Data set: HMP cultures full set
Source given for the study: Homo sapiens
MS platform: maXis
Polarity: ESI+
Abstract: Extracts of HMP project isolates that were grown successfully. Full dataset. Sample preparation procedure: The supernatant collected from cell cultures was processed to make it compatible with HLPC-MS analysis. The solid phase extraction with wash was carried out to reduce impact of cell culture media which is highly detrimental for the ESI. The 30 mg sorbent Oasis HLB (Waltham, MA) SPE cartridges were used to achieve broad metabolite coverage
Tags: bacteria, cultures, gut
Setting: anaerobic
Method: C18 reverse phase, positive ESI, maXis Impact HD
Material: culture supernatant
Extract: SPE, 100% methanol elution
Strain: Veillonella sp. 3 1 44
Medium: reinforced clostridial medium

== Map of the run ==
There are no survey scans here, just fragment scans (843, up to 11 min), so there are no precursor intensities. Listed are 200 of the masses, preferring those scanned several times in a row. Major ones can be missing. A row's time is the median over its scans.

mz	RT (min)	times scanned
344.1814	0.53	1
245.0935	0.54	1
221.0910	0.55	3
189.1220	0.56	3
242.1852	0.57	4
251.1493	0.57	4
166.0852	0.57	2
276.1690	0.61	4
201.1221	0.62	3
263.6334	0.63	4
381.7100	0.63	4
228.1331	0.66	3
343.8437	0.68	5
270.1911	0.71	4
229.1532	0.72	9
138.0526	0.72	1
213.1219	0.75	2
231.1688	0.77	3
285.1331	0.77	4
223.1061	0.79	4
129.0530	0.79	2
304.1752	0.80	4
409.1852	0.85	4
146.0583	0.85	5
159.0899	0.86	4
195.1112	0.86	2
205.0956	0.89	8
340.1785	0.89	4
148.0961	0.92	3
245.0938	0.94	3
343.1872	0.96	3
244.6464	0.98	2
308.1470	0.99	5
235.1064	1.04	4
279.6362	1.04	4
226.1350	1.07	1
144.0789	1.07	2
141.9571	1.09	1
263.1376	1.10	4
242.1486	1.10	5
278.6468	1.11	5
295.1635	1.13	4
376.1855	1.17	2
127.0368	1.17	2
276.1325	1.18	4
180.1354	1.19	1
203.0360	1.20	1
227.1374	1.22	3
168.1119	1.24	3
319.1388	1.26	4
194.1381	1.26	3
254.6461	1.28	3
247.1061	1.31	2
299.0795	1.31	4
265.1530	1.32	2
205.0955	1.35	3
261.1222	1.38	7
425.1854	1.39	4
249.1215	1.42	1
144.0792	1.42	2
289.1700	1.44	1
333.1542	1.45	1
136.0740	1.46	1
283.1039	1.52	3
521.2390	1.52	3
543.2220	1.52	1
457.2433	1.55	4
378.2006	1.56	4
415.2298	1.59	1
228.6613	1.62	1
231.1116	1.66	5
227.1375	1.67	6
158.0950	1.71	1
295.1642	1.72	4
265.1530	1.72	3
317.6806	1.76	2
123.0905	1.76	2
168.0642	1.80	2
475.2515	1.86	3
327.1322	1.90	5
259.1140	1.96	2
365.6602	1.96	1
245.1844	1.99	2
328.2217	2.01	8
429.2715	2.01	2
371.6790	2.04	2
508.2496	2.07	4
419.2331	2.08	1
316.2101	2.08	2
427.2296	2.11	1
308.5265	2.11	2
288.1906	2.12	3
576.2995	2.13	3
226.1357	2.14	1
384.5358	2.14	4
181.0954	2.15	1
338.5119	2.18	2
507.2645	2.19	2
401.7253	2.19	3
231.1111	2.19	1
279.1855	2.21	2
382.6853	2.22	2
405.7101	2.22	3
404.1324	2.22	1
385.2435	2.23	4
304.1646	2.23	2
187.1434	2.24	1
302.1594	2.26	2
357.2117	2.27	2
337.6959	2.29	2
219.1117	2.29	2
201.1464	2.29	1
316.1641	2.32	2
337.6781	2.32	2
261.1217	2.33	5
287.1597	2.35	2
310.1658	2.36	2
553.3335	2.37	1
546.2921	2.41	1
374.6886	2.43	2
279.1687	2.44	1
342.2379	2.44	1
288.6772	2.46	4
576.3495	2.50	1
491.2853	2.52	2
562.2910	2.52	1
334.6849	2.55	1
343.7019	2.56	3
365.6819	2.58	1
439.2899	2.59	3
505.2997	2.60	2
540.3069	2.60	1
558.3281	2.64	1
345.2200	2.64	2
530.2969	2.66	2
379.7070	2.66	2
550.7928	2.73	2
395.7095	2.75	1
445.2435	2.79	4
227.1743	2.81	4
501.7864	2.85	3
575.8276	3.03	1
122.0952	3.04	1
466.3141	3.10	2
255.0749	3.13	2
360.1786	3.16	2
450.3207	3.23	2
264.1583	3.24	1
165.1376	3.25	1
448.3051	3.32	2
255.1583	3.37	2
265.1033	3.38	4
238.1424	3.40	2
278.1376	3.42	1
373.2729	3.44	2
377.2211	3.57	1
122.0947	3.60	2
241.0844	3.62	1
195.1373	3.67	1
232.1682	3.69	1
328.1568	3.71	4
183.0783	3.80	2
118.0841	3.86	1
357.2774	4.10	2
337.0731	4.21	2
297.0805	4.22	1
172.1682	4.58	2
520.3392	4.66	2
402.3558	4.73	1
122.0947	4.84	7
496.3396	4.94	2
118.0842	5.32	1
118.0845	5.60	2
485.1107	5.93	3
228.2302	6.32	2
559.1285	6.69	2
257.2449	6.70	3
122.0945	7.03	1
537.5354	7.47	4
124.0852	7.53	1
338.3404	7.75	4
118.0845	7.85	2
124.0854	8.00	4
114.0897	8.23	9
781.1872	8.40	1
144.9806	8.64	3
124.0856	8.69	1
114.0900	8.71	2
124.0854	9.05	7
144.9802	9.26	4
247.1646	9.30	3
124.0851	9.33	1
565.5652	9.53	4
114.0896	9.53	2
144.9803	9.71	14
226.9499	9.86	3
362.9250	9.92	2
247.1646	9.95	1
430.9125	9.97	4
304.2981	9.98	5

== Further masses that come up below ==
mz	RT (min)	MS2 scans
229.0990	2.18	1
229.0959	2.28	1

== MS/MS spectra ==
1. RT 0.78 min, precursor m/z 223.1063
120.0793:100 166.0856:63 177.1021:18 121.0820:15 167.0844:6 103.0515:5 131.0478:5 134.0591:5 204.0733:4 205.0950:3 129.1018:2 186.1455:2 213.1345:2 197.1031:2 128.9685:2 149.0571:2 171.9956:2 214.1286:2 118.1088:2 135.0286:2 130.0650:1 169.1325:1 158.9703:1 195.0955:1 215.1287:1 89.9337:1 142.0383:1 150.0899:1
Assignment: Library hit: Glycyl-L-phenylalanine; C11H14N2O3; [M+H]+; N(C(=O)CN)C(Cc1ccccc1)C(=O)O.
Peak assignments:
131.0478 C9H7O+ (loss of C2H8N2O2)
166.0856 C9H12NO2+ (piece *NC(Cc1ccccc1)C(=O)O)
177.1021 C10H13N2O+ (loss of CH2O2)
205.0950 C11H13N2O2+ (loss of H2O)

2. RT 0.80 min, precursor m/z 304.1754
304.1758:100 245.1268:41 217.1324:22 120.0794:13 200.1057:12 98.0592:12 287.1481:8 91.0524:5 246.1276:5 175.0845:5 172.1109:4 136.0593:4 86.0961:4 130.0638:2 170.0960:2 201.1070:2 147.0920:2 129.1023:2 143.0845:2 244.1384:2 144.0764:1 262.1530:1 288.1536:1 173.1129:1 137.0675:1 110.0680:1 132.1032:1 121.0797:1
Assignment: [M+H]+ of C15H21N5O2; probably N=C(N)NCCCC1NC(=O)C(Cc2ccccc2)NC1=O or a near isomer. (p = 0.77). Class: Carboxylic acids and derivatives.
Peak assignments:
86.0961 C5H12N+
98.0592 C5H8NO+
129.1023 C6H13N2O+
130.0638 C9H8N+
143.0845 C11H11+
147.0920 C9H11N2+
170.0960 C12H12N+
172.1109 C12H14N+
175.0845 C8H9N5+•
200.1057 C13H14NO+
217.1324 C13H17N2O+ (loss of C2H5N3O)
245.1268 C14H17N2O2+ (loss of CH5N3)
287.1481 C15H19N4O2+ (loss of NH3)
304.1758 C15H22N5O2+ (precursor)

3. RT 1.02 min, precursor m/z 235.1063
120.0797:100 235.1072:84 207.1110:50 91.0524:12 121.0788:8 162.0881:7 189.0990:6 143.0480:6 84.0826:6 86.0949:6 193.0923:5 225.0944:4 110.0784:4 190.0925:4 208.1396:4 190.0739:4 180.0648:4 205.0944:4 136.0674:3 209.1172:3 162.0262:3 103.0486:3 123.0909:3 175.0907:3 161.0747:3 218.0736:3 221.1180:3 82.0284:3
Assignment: [M+H]+ of C12H14N2O3; a weak lead is CYCLO(-PHE-SER), O=C1NC(Cc2ccccc2)C(=O)NC1CO or something close to it. A better scan would help confirm this. (p = 0.69).
Peak assignments:
143.0480 C10H7O+ (loss of C2H8N2O2)
207.1110 C11H15N2O2+ (loss of CO)
235.1072 C12H15N2O3+ (precursor)

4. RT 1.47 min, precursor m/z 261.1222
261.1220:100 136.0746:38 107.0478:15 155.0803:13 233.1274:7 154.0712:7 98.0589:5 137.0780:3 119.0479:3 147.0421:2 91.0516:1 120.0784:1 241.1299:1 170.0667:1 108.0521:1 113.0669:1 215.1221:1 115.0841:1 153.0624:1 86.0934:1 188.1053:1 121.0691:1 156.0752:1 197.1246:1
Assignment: Level 3: C14H16N2O3 | [M+H]+ | cyclo(tyrosyl-prolyl) or isomer | O=C1C(Cc2ccc(O)cc2)N=C(O)C2CCCN12.
Peak assignments:
98.0589 C5H8NO+
107.0478 C7H7O+
119.0479 C8H7O+
136.0746 C8H10NO+
155.0803 C7H11N2O2+
188.1053 C12H14NO+ (loss of C2H3NO2)
233.1274 C13H17N2O2+ (loss of CO)
261.1220 C14H17N2O3+ (precursor)

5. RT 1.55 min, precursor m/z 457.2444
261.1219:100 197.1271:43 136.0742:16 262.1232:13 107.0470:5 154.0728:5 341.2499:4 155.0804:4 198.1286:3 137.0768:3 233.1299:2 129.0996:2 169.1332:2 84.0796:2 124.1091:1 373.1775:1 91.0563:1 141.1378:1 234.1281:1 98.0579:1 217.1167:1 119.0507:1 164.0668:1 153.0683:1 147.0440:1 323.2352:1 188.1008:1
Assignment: [M+H]+ of C24H32N4O5; a weak lead is Mabetailiamide, CC(C)C1NC(=O)C2CCCN2C(=O)C(Cc2ccc(O)cc2)NC(=O)C2CCCN2C1=O or something close to it. (p = 0.59). Class: Carboxylic acids and derivatives.
Peak assignments:
197.1271 C10H17N2O2+
261.1219 C14H17N2O3+

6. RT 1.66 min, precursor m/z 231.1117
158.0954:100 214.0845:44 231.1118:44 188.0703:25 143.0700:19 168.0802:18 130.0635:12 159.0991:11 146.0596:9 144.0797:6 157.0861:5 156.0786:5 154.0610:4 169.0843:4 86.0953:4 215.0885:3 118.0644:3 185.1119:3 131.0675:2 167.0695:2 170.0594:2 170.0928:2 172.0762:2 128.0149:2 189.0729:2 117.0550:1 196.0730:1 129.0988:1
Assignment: Putatively Tetrahydroharman-3-carboxylic acid (C13H14N2O2, [M+H]+): CC1NC(C(=O)O)Cc2c1[nH]c1ccccc21.
Peak assignments:
118.0644 C8H8N+
144.0797 C10H10N+ (loss of C3H5NO2)
146.0596 C9H8NO+ (loss of C4H7NO)
158.0954 C11H12N+ (loss of C2H3NO2)
168.0802 C12H10N+ (loss of CH5NO2)
170.0594 C11H8NO+ (loss of C2H7NO)
172.0762 C11H10NO+ (loss of C2H5NO)
188.0703 C11H10NO2+ (loss of C2H5N)
214.0845 C13H12NO2+ (loss of NH3)
231.1118 C13H15N2O2+ (precursor)

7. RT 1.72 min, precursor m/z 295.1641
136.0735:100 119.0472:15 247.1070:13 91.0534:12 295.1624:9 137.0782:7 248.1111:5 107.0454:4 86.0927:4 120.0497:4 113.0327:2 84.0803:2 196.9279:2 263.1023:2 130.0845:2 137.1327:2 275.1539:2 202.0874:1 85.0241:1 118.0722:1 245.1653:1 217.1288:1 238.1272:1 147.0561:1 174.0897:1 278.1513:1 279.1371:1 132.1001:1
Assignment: H-Tyr-Leu-OH, CC(C)CC(NC(=O)C(N)Cc1ccc(O)cc1)C(=O)O or a close isomer (C15H22N2O4, [M+H]+). (p = 0.91).
Candidates for C15H22N2O4 [M+H]+, with the chance of each:
H-Tyr-Leu-OH, CC(C)CC(NC(=O)C(N)Cc1ccc(O)cc1)C(=O)O, p=39%
H-Tyr-Ile-OH, CCC(C)C(NC(=O)C(N)Cc1ccc(O)cc1)C(=O)O, p=9%
other, p=52%
Peak assignments:
91.0534 C7H7+
107.0454 C2H7N2O3+
247.1070 C13H15N2O3+
295.1624 C15H23N2O4+ (precursor)

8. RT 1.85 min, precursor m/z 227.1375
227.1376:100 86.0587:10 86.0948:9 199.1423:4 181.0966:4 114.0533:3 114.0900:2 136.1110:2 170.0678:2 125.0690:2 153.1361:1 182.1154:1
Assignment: Neutral formula C11H18N2O3 ([M+H]+); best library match cyclo(L-Leu-L-4-Hyp), SMILES C1(CC(C)C)NC(=O)C2CC(O)CN2C1=O. Isomers are not excluded.
Peak assignments:
86.0587 C4H8NO+
114.0900 C6H12NO+
136.1110 C9H14N+ (loss of C2H5NO3)
199.1423 C10H19N2O2+ (loss of CO)
227.1376 C11H19N2O3+ (precursor)

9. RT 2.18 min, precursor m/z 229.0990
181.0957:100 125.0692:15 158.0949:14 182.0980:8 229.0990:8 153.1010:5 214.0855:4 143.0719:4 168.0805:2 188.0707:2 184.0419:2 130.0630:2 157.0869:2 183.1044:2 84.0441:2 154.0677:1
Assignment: [M+H]+ of C10H16N2O2S; a weak lead is cyclo(methionylpropyl), CSCCC1NC(=O)C2CCCN2C1=O or something close to it. (p = 0.64). Class: Carboxylic acids and derivatives.
Peak assignments:
153.1010 C8H13N2O+ (loss of C2H4OS)
181.0957 C9H13N2O2+ (loss of CH4S)
229.0990 C10H17N2O2S+ (precursor)

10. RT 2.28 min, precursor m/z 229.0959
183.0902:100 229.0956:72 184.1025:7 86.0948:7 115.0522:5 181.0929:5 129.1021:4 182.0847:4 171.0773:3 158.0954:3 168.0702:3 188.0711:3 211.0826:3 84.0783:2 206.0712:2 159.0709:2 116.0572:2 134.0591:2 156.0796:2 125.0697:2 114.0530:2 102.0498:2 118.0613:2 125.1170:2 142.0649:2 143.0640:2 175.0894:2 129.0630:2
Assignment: Tentatively CC1=NC(C(=O)O)Cc2c1[nH]c1ccccc21 (C13H12N2O2, [M+H]+). A better scan would help confirm this. (p = 0.56).
Candidates for C13H12N2O2 [M+H]+, with the chance of each:
CC1=NC(C(=O)O)Cc2c1[nH]c1ccccc21, p=56%
other, p=44%
Peak assignments:
183.0902 C12H11N2+ (loss of CH2O2)
229.0956 C13H13N2O2+ (precursor)

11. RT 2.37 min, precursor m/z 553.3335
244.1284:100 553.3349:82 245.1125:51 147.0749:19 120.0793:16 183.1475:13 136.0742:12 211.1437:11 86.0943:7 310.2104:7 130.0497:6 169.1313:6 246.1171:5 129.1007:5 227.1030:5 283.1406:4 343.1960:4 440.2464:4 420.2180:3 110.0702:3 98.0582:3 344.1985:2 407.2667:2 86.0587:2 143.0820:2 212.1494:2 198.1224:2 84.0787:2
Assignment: [M+H]+ of C26H44N6O7; a weak lead is CC(C)CC(N)C(=O)N1CCCC1C(=O)NC(C(=O)N1CCCC1C(=O)NC(CCC(N)=O)C(=O)O)C(C)C or something close to it. (p = 0.58).
Peak assignments:
130.0497 C5H8NO3+
211.1437 C11H19N2O2+
244.1284 C10H18N3O4+
310.2104 C16H28N3O3+
343.1960 C15H27N4O5+
553.3349 C26H45N6O7+ (precursor)

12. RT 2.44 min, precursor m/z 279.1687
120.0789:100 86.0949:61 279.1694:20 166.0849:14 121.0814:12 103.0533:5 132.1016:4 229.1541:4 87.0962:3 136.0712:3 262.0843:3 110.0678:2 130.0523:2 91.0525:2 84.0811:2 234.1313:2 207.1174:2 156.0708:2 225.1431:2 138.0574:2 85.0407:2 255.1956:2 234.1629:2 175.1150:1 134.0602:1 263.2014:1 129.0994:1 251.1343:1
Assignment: [M+H]+ of C15H22N2O3; a weak lead is H-Ile-Phe, CCC(C)C(N)C(=O)NC(Cc1ccccc1)C(=O)O or something close to it. (p = 0.68). Class: Carboxylic acids and derivatives. A better scan would help confirm this.
Candidates for C15H22N2O3 [M+H]+, with the chance of each:
H-Ile-Phe, CCC(C)C(N)C(=O)NC(Cc1ccccc1)C(=O)O, p=26%
H-Leu-Phe-OH, CC(C)CC(N)C(=O)NC(Cc1ccccc1)C(=O)O, p=16%
other, p=58%
Peak assignments:
103.0533 C8H7+
132.1016 C6H14NO2+
166.0849 C9H12NO2+
229.1541 C11H21N2O3+ (loss of C4H2)
279.1694 C15H23N2O3+ (precursor)

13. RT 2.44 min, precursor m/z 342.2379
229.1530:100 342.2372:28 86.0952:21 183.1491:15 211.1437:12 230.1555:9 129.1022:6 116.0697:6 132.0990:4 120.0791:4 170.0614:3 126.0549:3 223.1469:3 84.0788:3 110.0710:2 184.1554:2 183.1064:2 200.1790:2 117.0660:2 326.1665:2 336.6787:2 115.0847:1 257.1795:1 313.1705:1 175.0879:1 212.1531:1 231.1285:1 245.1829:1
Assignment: C17H31N3O4, [M+H]+: diprotin A or an isomer (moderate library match). CCC(C)C(N)C(=O)N1CCCC1C(=O)NC(C(=O)O)C(C)CC. Belongs to Organic acids and derivatives > Carboxylic acids and derivatives.
Peak assignments:
86.0952 C5H12N+
126.0549 C6H8NO2+
183.1491 C10H19N2O+
211.1437 C11H19N2O2+
229.1530 C11H21N2O3+
342.2372 C17H32N3O4+ (precursor)

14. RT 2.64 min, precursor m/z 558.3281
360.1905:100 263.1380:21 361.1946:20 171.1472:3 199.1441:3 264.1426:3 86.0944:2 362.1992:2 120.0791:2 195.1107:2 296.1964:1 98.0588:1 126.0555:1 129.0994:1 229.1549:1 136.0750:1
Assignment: [M+H]+ of C29H43N5O6; probably CC(C)C(N)C(=O)NC(C(=O)N1CCCC1C(=O)N1CCCC1C(=O)NC(Cc1ccccc1)C(=O)O)C(C)C or a near isomer. (p = 0.78). Class: Polypeptides.
Peak assignments:
263.1380 C14H19N2O3+
360.1905 C19H26N3O4+

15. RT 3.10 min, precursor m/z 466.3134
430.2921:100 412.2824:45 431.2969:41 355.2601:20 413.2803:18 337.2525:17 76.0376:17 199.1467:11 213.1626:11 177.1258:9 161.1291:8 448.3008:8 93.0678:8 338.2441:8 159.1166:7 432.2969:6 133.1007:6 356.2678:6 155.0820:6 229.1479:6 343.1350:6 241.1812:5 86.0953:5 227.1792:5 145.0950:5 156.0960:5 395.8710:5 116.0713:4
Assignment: [M+H]+ of C26H43NO6; a weak lead is glycohyocholic acid, CC(CCC(=O)NCC(=O)O)C1CCC2C3C(O)C(O)C4CC(O)CCC4(C)C3CCC12C or something close to it. (p = 0.56).
Peak assignments:
86.0953 C5H12N+
116.0713 C5H10NO2+
133.1007 C10H13+
159.1166 C12H15+
177.1258 C12H17O+
199.1467 C15H19+
213.1626 C16H21+
227.1792 C17H23+
337.2525 C24H33O+
355.2601 C24H35O2+
412.2824 C26H38NO3+ (loss of 3 H2O)
430.2921 C26H40NO4+ (loss of 2 H2O)

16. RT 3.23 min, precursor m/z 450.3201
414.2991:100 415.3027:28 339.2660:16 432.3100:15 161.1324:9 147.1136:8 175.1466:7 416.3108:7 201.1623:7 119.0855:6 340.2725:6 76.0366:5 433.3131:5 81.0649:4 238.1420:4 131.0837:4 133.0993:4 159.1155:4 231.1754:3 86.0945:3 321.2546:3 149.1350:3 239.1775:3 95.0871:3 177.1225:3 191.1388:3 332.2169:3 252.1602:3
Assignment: Level 3: C26H43NO5 | [M+H]+ | Glycoursodeoxycholic acid or isomer | CC(CCC(=O)NCC(=O)O)C1CCC2C3C(O)CC4CC(O)CCC4(C)C3CCC12C Ambiguous: glycodeoxycholic acid (CC(CCC(=O)NCC(=O)O)C1CCC2C3CCC4CC(O)CCC4(C)C3CC(O)C12C) fits too. Class: Lipids and lipid-like molecules / Steroids and steroid derivatives.
Peak assignments:
161.1324 C12H17+
175.1466 C13H19+
201.1623 C15H21+
238.1420 C13H20NO3+
239.1775 C18H23+
252.1602 C14H22NO3+
321.2546 C24H33+
339.2660 C24H35O+
414.2991 C26H40NO3+ (loss of 2 H2O)
432.3100 C26H42NO4+ (loss of H2O)

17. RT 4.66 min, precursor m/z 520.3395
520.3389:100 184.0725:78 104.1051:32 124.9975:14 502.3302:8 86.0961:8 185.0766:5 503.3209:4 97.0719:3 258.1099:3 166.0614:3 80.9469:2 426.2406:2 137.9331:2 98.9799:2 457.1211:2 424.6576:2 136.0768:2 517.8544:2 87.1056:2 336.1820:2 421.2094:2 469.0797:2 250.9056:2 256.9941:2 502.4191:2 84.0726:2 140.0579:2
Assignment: A weak lead: LPC 18:2, C26H50NO7P, [M+H]+. A better scan would help confirm this. (p = 0.63).
Peak assignments:
86.0961 C5H12N+
184.0725 C5H15NO4P+
502.3302 C26H49NO6P+ (loss of H2O)
520.3389 C26H51NO7P+ (precursor)

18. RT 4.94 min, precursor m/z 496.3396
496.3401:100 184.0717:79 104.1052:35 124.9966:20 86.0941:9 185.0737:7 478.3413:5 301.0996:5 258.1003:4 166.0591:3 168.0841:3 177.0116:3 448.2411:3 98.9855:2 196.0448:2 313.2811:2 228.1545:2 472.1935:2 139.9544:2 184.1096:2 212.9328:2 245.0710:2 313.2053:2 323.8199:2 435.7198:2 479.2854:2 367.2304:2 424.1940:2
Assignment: Level 3: LPC 16:0 | C24H50NO7P | [M+H]+.
Peak assignments:
184.0717 C5H15NO4P+
496.3401 C24H51NO7P+ (precursor)

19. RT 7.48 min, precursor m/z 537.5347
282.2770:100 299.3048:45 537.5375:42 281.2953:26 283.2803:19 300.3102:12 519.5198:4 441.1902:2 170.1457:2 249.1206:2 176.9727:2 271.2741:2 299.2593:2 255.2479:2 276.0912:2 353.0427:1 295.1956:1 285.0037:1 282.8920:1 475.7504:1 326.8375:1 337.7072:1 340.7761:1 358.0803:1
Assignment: [M+H]+ of C34H68N2O2; a weak lead is N-[2-(hexadecanoylamino)ethyl]hexadecanamide, CCCCCCCCCCCCCCCC(=O)NCCNC(=O)CCCCCCCCCCCCCCC or something close to it. (p = 0.67). Class: Fatty Acyls.
Peak assignments:
281.2953 C18H37N2+
282.2770 C18H36NO+
299.3048 C18H39N2O+
537.5375 C34H69N2O2+ (precursor)

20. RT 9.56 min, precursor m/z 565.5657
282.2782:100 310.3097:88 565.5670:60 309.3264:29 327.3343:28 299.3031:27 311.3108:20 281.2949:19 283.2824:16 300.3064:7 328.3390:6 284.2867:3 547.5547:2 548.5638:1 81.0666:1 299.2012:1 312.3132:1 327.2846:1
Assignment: [M+H]+ of C36H72N2O2; probably N-[2-(hexadecanoylamino)ethyl]octadecanamide, CCCCCCCCCCCCCCCCCC(=O)NCCNC(=O)CCCCCCCCCCCCCCC or a near isomer. (p = 0.73). Class: Fatty Acyls.
Peak assignments:
281.2949 C18H37N2+
282.2782 C18H36NO+
299.3031 C18H39N2O+
309.3264 C20H41N2+
310.3097 C20H40NO+
327.3343 C20H43N2O+
565.5670 C36H73N2O2+ (precursor)

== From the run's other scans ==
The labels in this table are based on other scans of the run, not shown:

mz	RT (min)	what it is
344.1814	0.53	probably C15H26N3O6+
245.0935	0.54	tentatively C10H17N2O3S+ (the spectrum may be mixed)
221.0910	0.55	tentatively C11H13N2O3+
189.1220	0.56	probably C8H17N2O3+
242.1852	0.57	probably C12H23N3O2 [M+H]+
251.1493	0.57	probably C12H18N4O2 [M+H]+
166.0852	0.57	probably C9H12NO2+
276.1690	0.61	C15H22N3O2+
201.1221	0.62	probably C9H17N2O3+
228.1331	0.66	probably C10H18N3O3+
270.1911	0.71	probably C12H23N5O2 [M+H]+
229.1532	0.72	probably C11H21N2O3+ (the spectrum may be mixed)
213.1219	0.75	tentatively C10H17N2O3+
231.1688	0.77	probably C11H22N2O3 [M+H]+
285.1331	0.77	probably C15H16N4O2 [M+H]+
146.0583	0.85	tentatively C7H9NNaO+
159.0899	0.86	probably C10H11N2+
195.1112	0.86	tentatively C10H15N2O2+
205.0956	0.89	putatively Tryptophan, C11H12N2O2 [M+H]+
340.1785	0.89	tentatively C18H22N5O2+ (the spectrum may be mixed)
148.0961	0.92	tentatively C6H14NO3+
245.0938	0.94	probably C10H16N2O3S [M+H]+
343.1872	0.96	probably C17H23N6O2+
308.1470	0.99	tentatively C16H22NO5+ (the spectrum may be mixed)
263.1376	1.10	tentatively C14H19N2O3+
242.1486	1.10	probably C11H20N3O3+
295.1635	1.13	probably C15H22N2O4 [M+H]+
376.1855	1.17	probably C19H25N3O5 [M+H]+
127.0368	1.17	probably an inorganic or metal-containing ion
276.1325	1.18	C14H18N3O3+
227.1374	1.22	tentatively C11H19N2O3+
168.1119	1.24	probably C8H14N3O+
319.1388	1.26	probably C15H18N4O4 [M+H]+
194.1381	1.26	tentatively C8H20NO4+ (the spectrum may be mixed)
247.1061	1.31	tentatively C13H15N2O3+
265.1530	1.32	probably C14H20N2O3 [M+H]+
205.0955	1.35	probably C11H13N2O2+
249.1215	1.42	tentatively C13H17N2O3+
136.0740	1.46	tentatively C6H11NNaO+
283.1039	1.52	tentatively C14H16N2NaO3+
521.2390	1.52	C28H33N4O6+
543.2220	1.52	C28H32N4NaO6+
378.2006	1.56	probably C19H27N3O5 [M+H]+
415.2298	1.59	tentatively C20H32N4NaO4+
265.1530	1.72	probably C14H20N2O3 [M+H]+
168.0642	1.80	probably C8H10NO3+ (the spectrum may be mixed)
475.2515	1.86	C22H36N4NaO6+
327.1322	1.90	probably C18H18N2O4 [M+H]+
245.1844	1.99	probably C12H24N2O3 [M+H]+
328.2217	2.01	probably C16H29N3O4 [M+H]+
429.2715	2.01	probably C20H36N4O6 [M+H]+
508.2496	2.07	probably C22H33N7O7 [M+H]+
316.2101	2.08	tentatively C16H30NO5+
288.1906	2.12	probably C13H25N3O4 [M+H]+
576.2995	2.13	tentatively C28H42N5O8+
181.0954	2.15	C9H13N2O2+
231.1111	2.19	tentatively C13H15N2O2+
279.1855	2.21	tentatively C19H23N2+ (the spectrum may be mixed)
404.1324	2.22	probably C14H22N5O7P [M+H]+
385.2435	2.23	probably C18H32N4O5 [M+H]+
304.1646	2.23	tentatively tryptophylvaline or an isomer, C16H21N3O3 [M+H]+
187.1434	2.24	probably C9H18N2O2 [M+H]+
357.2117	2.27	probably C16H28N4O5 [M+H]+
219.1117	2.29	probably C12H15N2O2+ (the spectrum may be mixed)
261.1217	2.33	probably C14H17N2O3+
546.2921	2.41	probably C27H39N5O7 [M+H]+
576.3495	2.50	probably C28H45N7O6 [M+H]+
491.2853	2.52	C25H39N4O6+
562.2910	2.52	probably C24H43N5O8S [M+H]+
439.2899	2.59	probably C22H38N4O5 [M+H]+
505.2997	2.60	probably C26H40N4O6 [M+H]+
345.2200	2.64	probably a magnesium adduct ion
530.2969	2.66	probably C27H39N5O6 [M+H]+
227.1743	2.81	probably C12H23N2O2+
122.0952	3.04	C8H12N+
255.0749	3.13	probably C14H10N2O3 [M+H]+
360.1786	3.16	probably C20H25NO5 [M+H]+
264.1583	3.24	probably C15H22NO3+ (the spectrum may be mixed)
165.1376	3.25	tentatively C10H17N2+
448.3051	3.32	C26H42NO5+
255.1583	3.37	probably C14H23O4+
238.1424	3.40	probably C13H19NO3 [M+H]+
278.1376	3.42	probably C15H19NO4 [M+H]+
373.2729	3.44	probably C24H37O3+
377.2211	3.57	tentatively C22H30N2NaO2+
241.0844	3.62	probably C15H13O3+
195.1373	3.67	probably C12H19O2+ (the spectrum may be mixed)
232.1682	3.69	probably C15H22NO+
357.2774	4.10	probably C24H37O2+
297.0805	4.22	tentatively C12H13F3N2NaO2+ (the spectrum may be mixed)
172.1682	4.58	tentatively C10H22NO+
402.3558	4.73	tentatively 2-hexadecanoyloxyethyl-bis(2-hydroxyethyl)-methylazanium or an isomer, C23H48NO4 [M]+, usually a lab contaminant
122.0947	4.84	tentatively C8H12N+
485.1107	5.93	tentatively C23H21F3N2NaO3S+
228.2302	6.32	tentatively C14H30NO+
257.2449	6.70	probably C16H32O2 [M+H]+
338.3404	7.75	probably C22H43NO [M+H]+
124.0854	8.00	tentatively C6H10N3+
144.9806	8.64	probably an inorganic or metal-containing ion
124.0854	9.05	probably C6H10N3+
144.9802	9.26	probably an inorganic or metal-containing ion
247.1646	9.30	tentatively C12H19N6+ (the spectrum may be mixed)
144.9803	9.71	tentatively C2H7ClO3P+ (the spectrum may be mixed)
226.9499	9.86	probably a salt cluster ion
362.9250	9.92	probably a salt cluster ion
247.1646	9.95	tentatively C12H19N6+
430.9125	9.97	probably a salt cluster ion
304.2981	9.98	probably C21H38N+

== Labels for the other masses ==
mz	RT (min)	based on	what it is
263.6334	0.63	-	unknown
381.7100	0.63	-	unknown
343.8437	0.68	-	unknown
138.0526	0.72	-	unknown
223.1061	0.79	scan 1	putatively Glycyl-L-phenylalanine, C11H14N2O3 [M+H]+
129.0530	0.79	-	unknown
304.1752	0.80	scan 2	likely N=C(N)NCCCC1NC(=O)C(Cc2ccccc2)NC1=O or an isomer, C15H21N5O2 [M+H]+
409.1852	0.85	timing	probably [2M+H]+ of the molecule that gives 205.0956 (putatively Tryptophan)
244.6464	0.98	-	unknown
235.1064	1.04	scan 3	tentatively CYCLO(-PHE-SER) or an isomer, C12H14N2O3 [M+H]+
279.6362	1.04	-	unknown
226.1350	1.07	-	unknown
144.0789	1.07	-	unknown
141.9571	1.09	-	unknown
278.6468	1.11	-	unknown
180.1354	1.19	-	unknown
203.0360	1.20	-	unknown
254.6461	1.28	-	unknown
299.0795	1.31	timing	probably [M+K]+ of the molecule that gives 261.1222 (tentatively cyclo(tyrosyl-prolyl) or an isomer)
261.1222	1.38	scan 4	tentatively cyclo(tyrosyl-prolyl) or an isomer, C14H16N2O3 [M+H]+
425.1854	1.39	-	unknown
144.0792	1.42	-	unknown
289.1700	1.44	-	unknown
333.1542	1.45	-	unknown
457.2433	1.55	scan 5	tentatively Mabetailiamide or an isomer, C24H32N4O5 [M+H]+
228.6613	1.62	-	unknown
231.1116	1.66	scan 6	putatively Tetrahydroharman-3-carboxylic acid, C13H14N2O2 [M+H]+
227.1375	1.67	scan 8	putatively cyclo(L-Leu-L-4-Hyp) or an isomer, C11H18N2O3 [M+H]+
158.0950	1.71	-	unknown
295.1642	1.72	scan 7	H-Tyr-Leu-OH or an isomer, C15H22N2O4 [M+H]+
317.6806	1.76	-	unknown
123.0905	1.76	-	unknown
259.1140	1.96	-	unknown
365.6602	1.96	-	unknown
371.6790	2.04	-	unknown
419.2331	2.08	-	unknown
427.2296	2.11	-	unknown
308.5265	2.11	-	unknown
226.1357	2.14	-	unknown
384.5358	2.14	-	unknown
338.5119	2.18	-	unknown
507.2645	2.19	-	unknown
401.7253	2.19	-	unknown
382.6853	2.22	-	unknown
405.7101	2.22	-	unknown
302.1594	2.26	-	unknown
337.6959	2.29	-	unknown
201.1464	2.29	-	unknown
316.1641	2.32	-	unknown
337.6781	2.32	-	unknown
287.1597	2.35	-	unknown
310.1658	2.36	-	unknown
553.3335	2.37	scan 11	tentatively CC(C)CC(N)C(=O)N1CCCC1C(=O)NC(C(=O)N1CCCC1C(=O)NC(CCC(N)=O)C(=O)O)C(C)C or an isomer, C26H44N6O7 [M+H]+
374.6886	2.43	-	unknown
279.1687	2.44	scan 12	tentatively H-Ile-Phe or an isomer, C15H22N2O3 [M+H]+
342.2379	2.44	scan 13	tentatively diprotin A or an isomer, C17H31N3O4 [M+H]+
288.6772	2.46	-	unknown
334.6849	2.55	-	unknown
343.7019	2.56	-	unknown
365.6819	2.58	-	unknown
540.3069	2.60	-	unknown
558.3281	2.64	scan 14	likely CC(C)C(N)C(=O)NC(C(=O)N1CCCC1C(=O)N1CCCC1C(=O)NC(Cc1ccccc1)C(=O)O)C(C)C or an isomer, C29H43N5O6 [M+H]+
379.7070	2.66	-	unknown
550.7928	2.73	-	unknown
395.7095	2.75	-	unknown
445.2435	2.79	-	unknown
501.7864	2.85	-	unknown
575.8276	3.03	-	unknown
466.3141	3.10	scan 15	tentatively glycohyocholic acid or an isomer, C26H43NO6 [M+H]+
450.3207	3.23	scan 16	tentatively Glycoursodeoxycholic acid or an isomer, C26H43NO5 [M+H]+
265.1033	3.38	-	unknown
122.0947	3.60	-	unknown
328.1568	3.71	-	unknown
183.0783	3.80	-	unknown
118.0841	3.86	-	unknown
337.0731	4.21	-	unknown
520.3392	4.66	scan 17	tentatively LPC 18:2, C26H50NO7P [M+H]+
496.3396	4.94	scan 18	LPC 16:0, C24H50NO7P [M+H]+
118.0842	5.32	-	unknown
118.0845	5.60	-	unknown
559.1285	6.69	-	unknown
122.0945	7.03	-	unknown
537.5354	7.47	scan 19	tentatively N-[2-(hexadecanoylamino)ethyl]hexadecanamide or an isomer, C34H68N2O2 [M+H]+, usually a lab contaminant
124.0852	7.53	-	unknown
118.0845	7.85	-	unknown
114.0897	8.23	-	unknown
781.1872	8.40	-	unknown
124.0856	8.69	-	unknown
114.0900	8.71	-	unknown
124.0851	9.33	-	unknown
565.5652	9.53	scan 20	likely N-[2-(hexadecanoylamino)ethyl]octadecanamide or an isomer, C36H72N2O2 [M+H]+, usually a lab contaminant
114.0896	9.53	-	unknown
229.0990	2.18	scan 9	tentatively cyclo(methionylpropyl) or an isomer, C10H16N2O2S [M+H]+
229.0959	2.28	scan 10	tentatively CC1=NC(C(=O)O)Cc2c1[nH]c1ccccc21, C13H12N2O2 [M+H]+

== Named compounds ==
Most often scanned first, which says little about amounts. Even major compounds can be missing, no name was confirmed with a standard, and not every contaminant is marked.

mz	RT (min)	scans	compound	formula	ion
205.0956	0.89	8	putatively Tryptophan	C11H12N2O2	[M+H]+
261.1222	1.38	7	tentatively cyclo(tyrosyl-prolyl) or an isomer	C14H16N2O3	[M+H]+
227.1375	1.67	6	putatively cyclo(L-Leu-L-4-Hyp) or an isomer	C11H18N2O3	[M+H]+
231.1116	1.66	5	putatively Tetrahydroharman-3-carboxylic acid	C13H14N2O2	[M+H]+
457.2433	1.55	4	tentatively Mabetailiamide or an isomer	C24H32N4O5	[M+H]+
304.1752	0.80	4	likely N=C(N)NCCCC1NC(=O)C(Cc2ccccc2)NC1=O or an isomer	C15H21N5O2	[M+H]+
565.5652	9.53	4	likely N-[2-(hexadecanoylamino)ethyl]octadecanamide or an isomer, usually a lab contaminant	C36H72N2O2	[M+H]+
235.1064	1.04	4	tentatively CYCLO(-PHE-SER) or an isomer	C12H14N2O3	[M+H]+
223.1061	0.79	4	putatively Glycyl-L-phenylalanine	C11H14N2O3	[M+H]+
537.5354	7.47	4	tentatively N-[2-(hexadecanoylamino)ethyl]hexadecanamide or an isomer, usually a lab contaminant	C34H68N2O2	[M+H]+
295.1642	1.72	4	H-Tyr-Leu-OH or an isomer	C15H22N2O4	[M+H]+
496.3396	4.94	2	LPC 16:0	C24H50NO7P	[M+H]+
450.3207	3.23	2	tentatively Glycoursodeoxycholic acid or an isomer	C26H43NO5	[M+H]+
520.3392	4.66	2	tentatively LPC 18:2	C26H50NO7P	[M+H]+
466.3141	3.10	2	tentatively glycohyocholic acid or an isomer	C26H43NO6	[M+H]+
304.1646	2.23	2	tentatively tryptophylvaline or an isomer	C16H21N3O3	[M+H]+
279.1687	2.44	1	tentatively H-Ile-Phe or an isomer	C15H22N2O3	[M+H]+
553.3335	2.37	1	tentatively CC(C)CC(N)C(=O)N1CCCC1C(=O)NC(C(=O)N1CCCC1C(=O)NC(CCC(N)=O)C(=O)O)C(C)C or an isomer	C26H44N6O7	[M+H]+
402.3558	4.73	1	tentatively 2-hexadecanoyloxyethyl-bis(2-hydroxyethyl)-methylazanium or an isomer, usually a lab contaminant	C23H48NO4	[M]+
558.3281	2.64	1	likely CC(C)C(N)C(=O)NC(C(=O)N1CCCC1C(=O)N1CCCC1C(=O)NC(Cc1ccccc1)C(=O)O)C(C)C or an isomer	C29H43N5O6	[M+H]+
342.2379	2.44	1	tentatively diprotin A or an isomer	C17H31N3O4	[M+H]+
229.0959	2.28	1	tentatively CC1=NC(C(=O)O)Cc2c1[nH]c1ccccc21	C13H12N2O2	[M+H]+
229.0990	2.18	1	tentatively cyclo(methionylpropyl) or an isomer	C10H16N2O2S	[M+H]+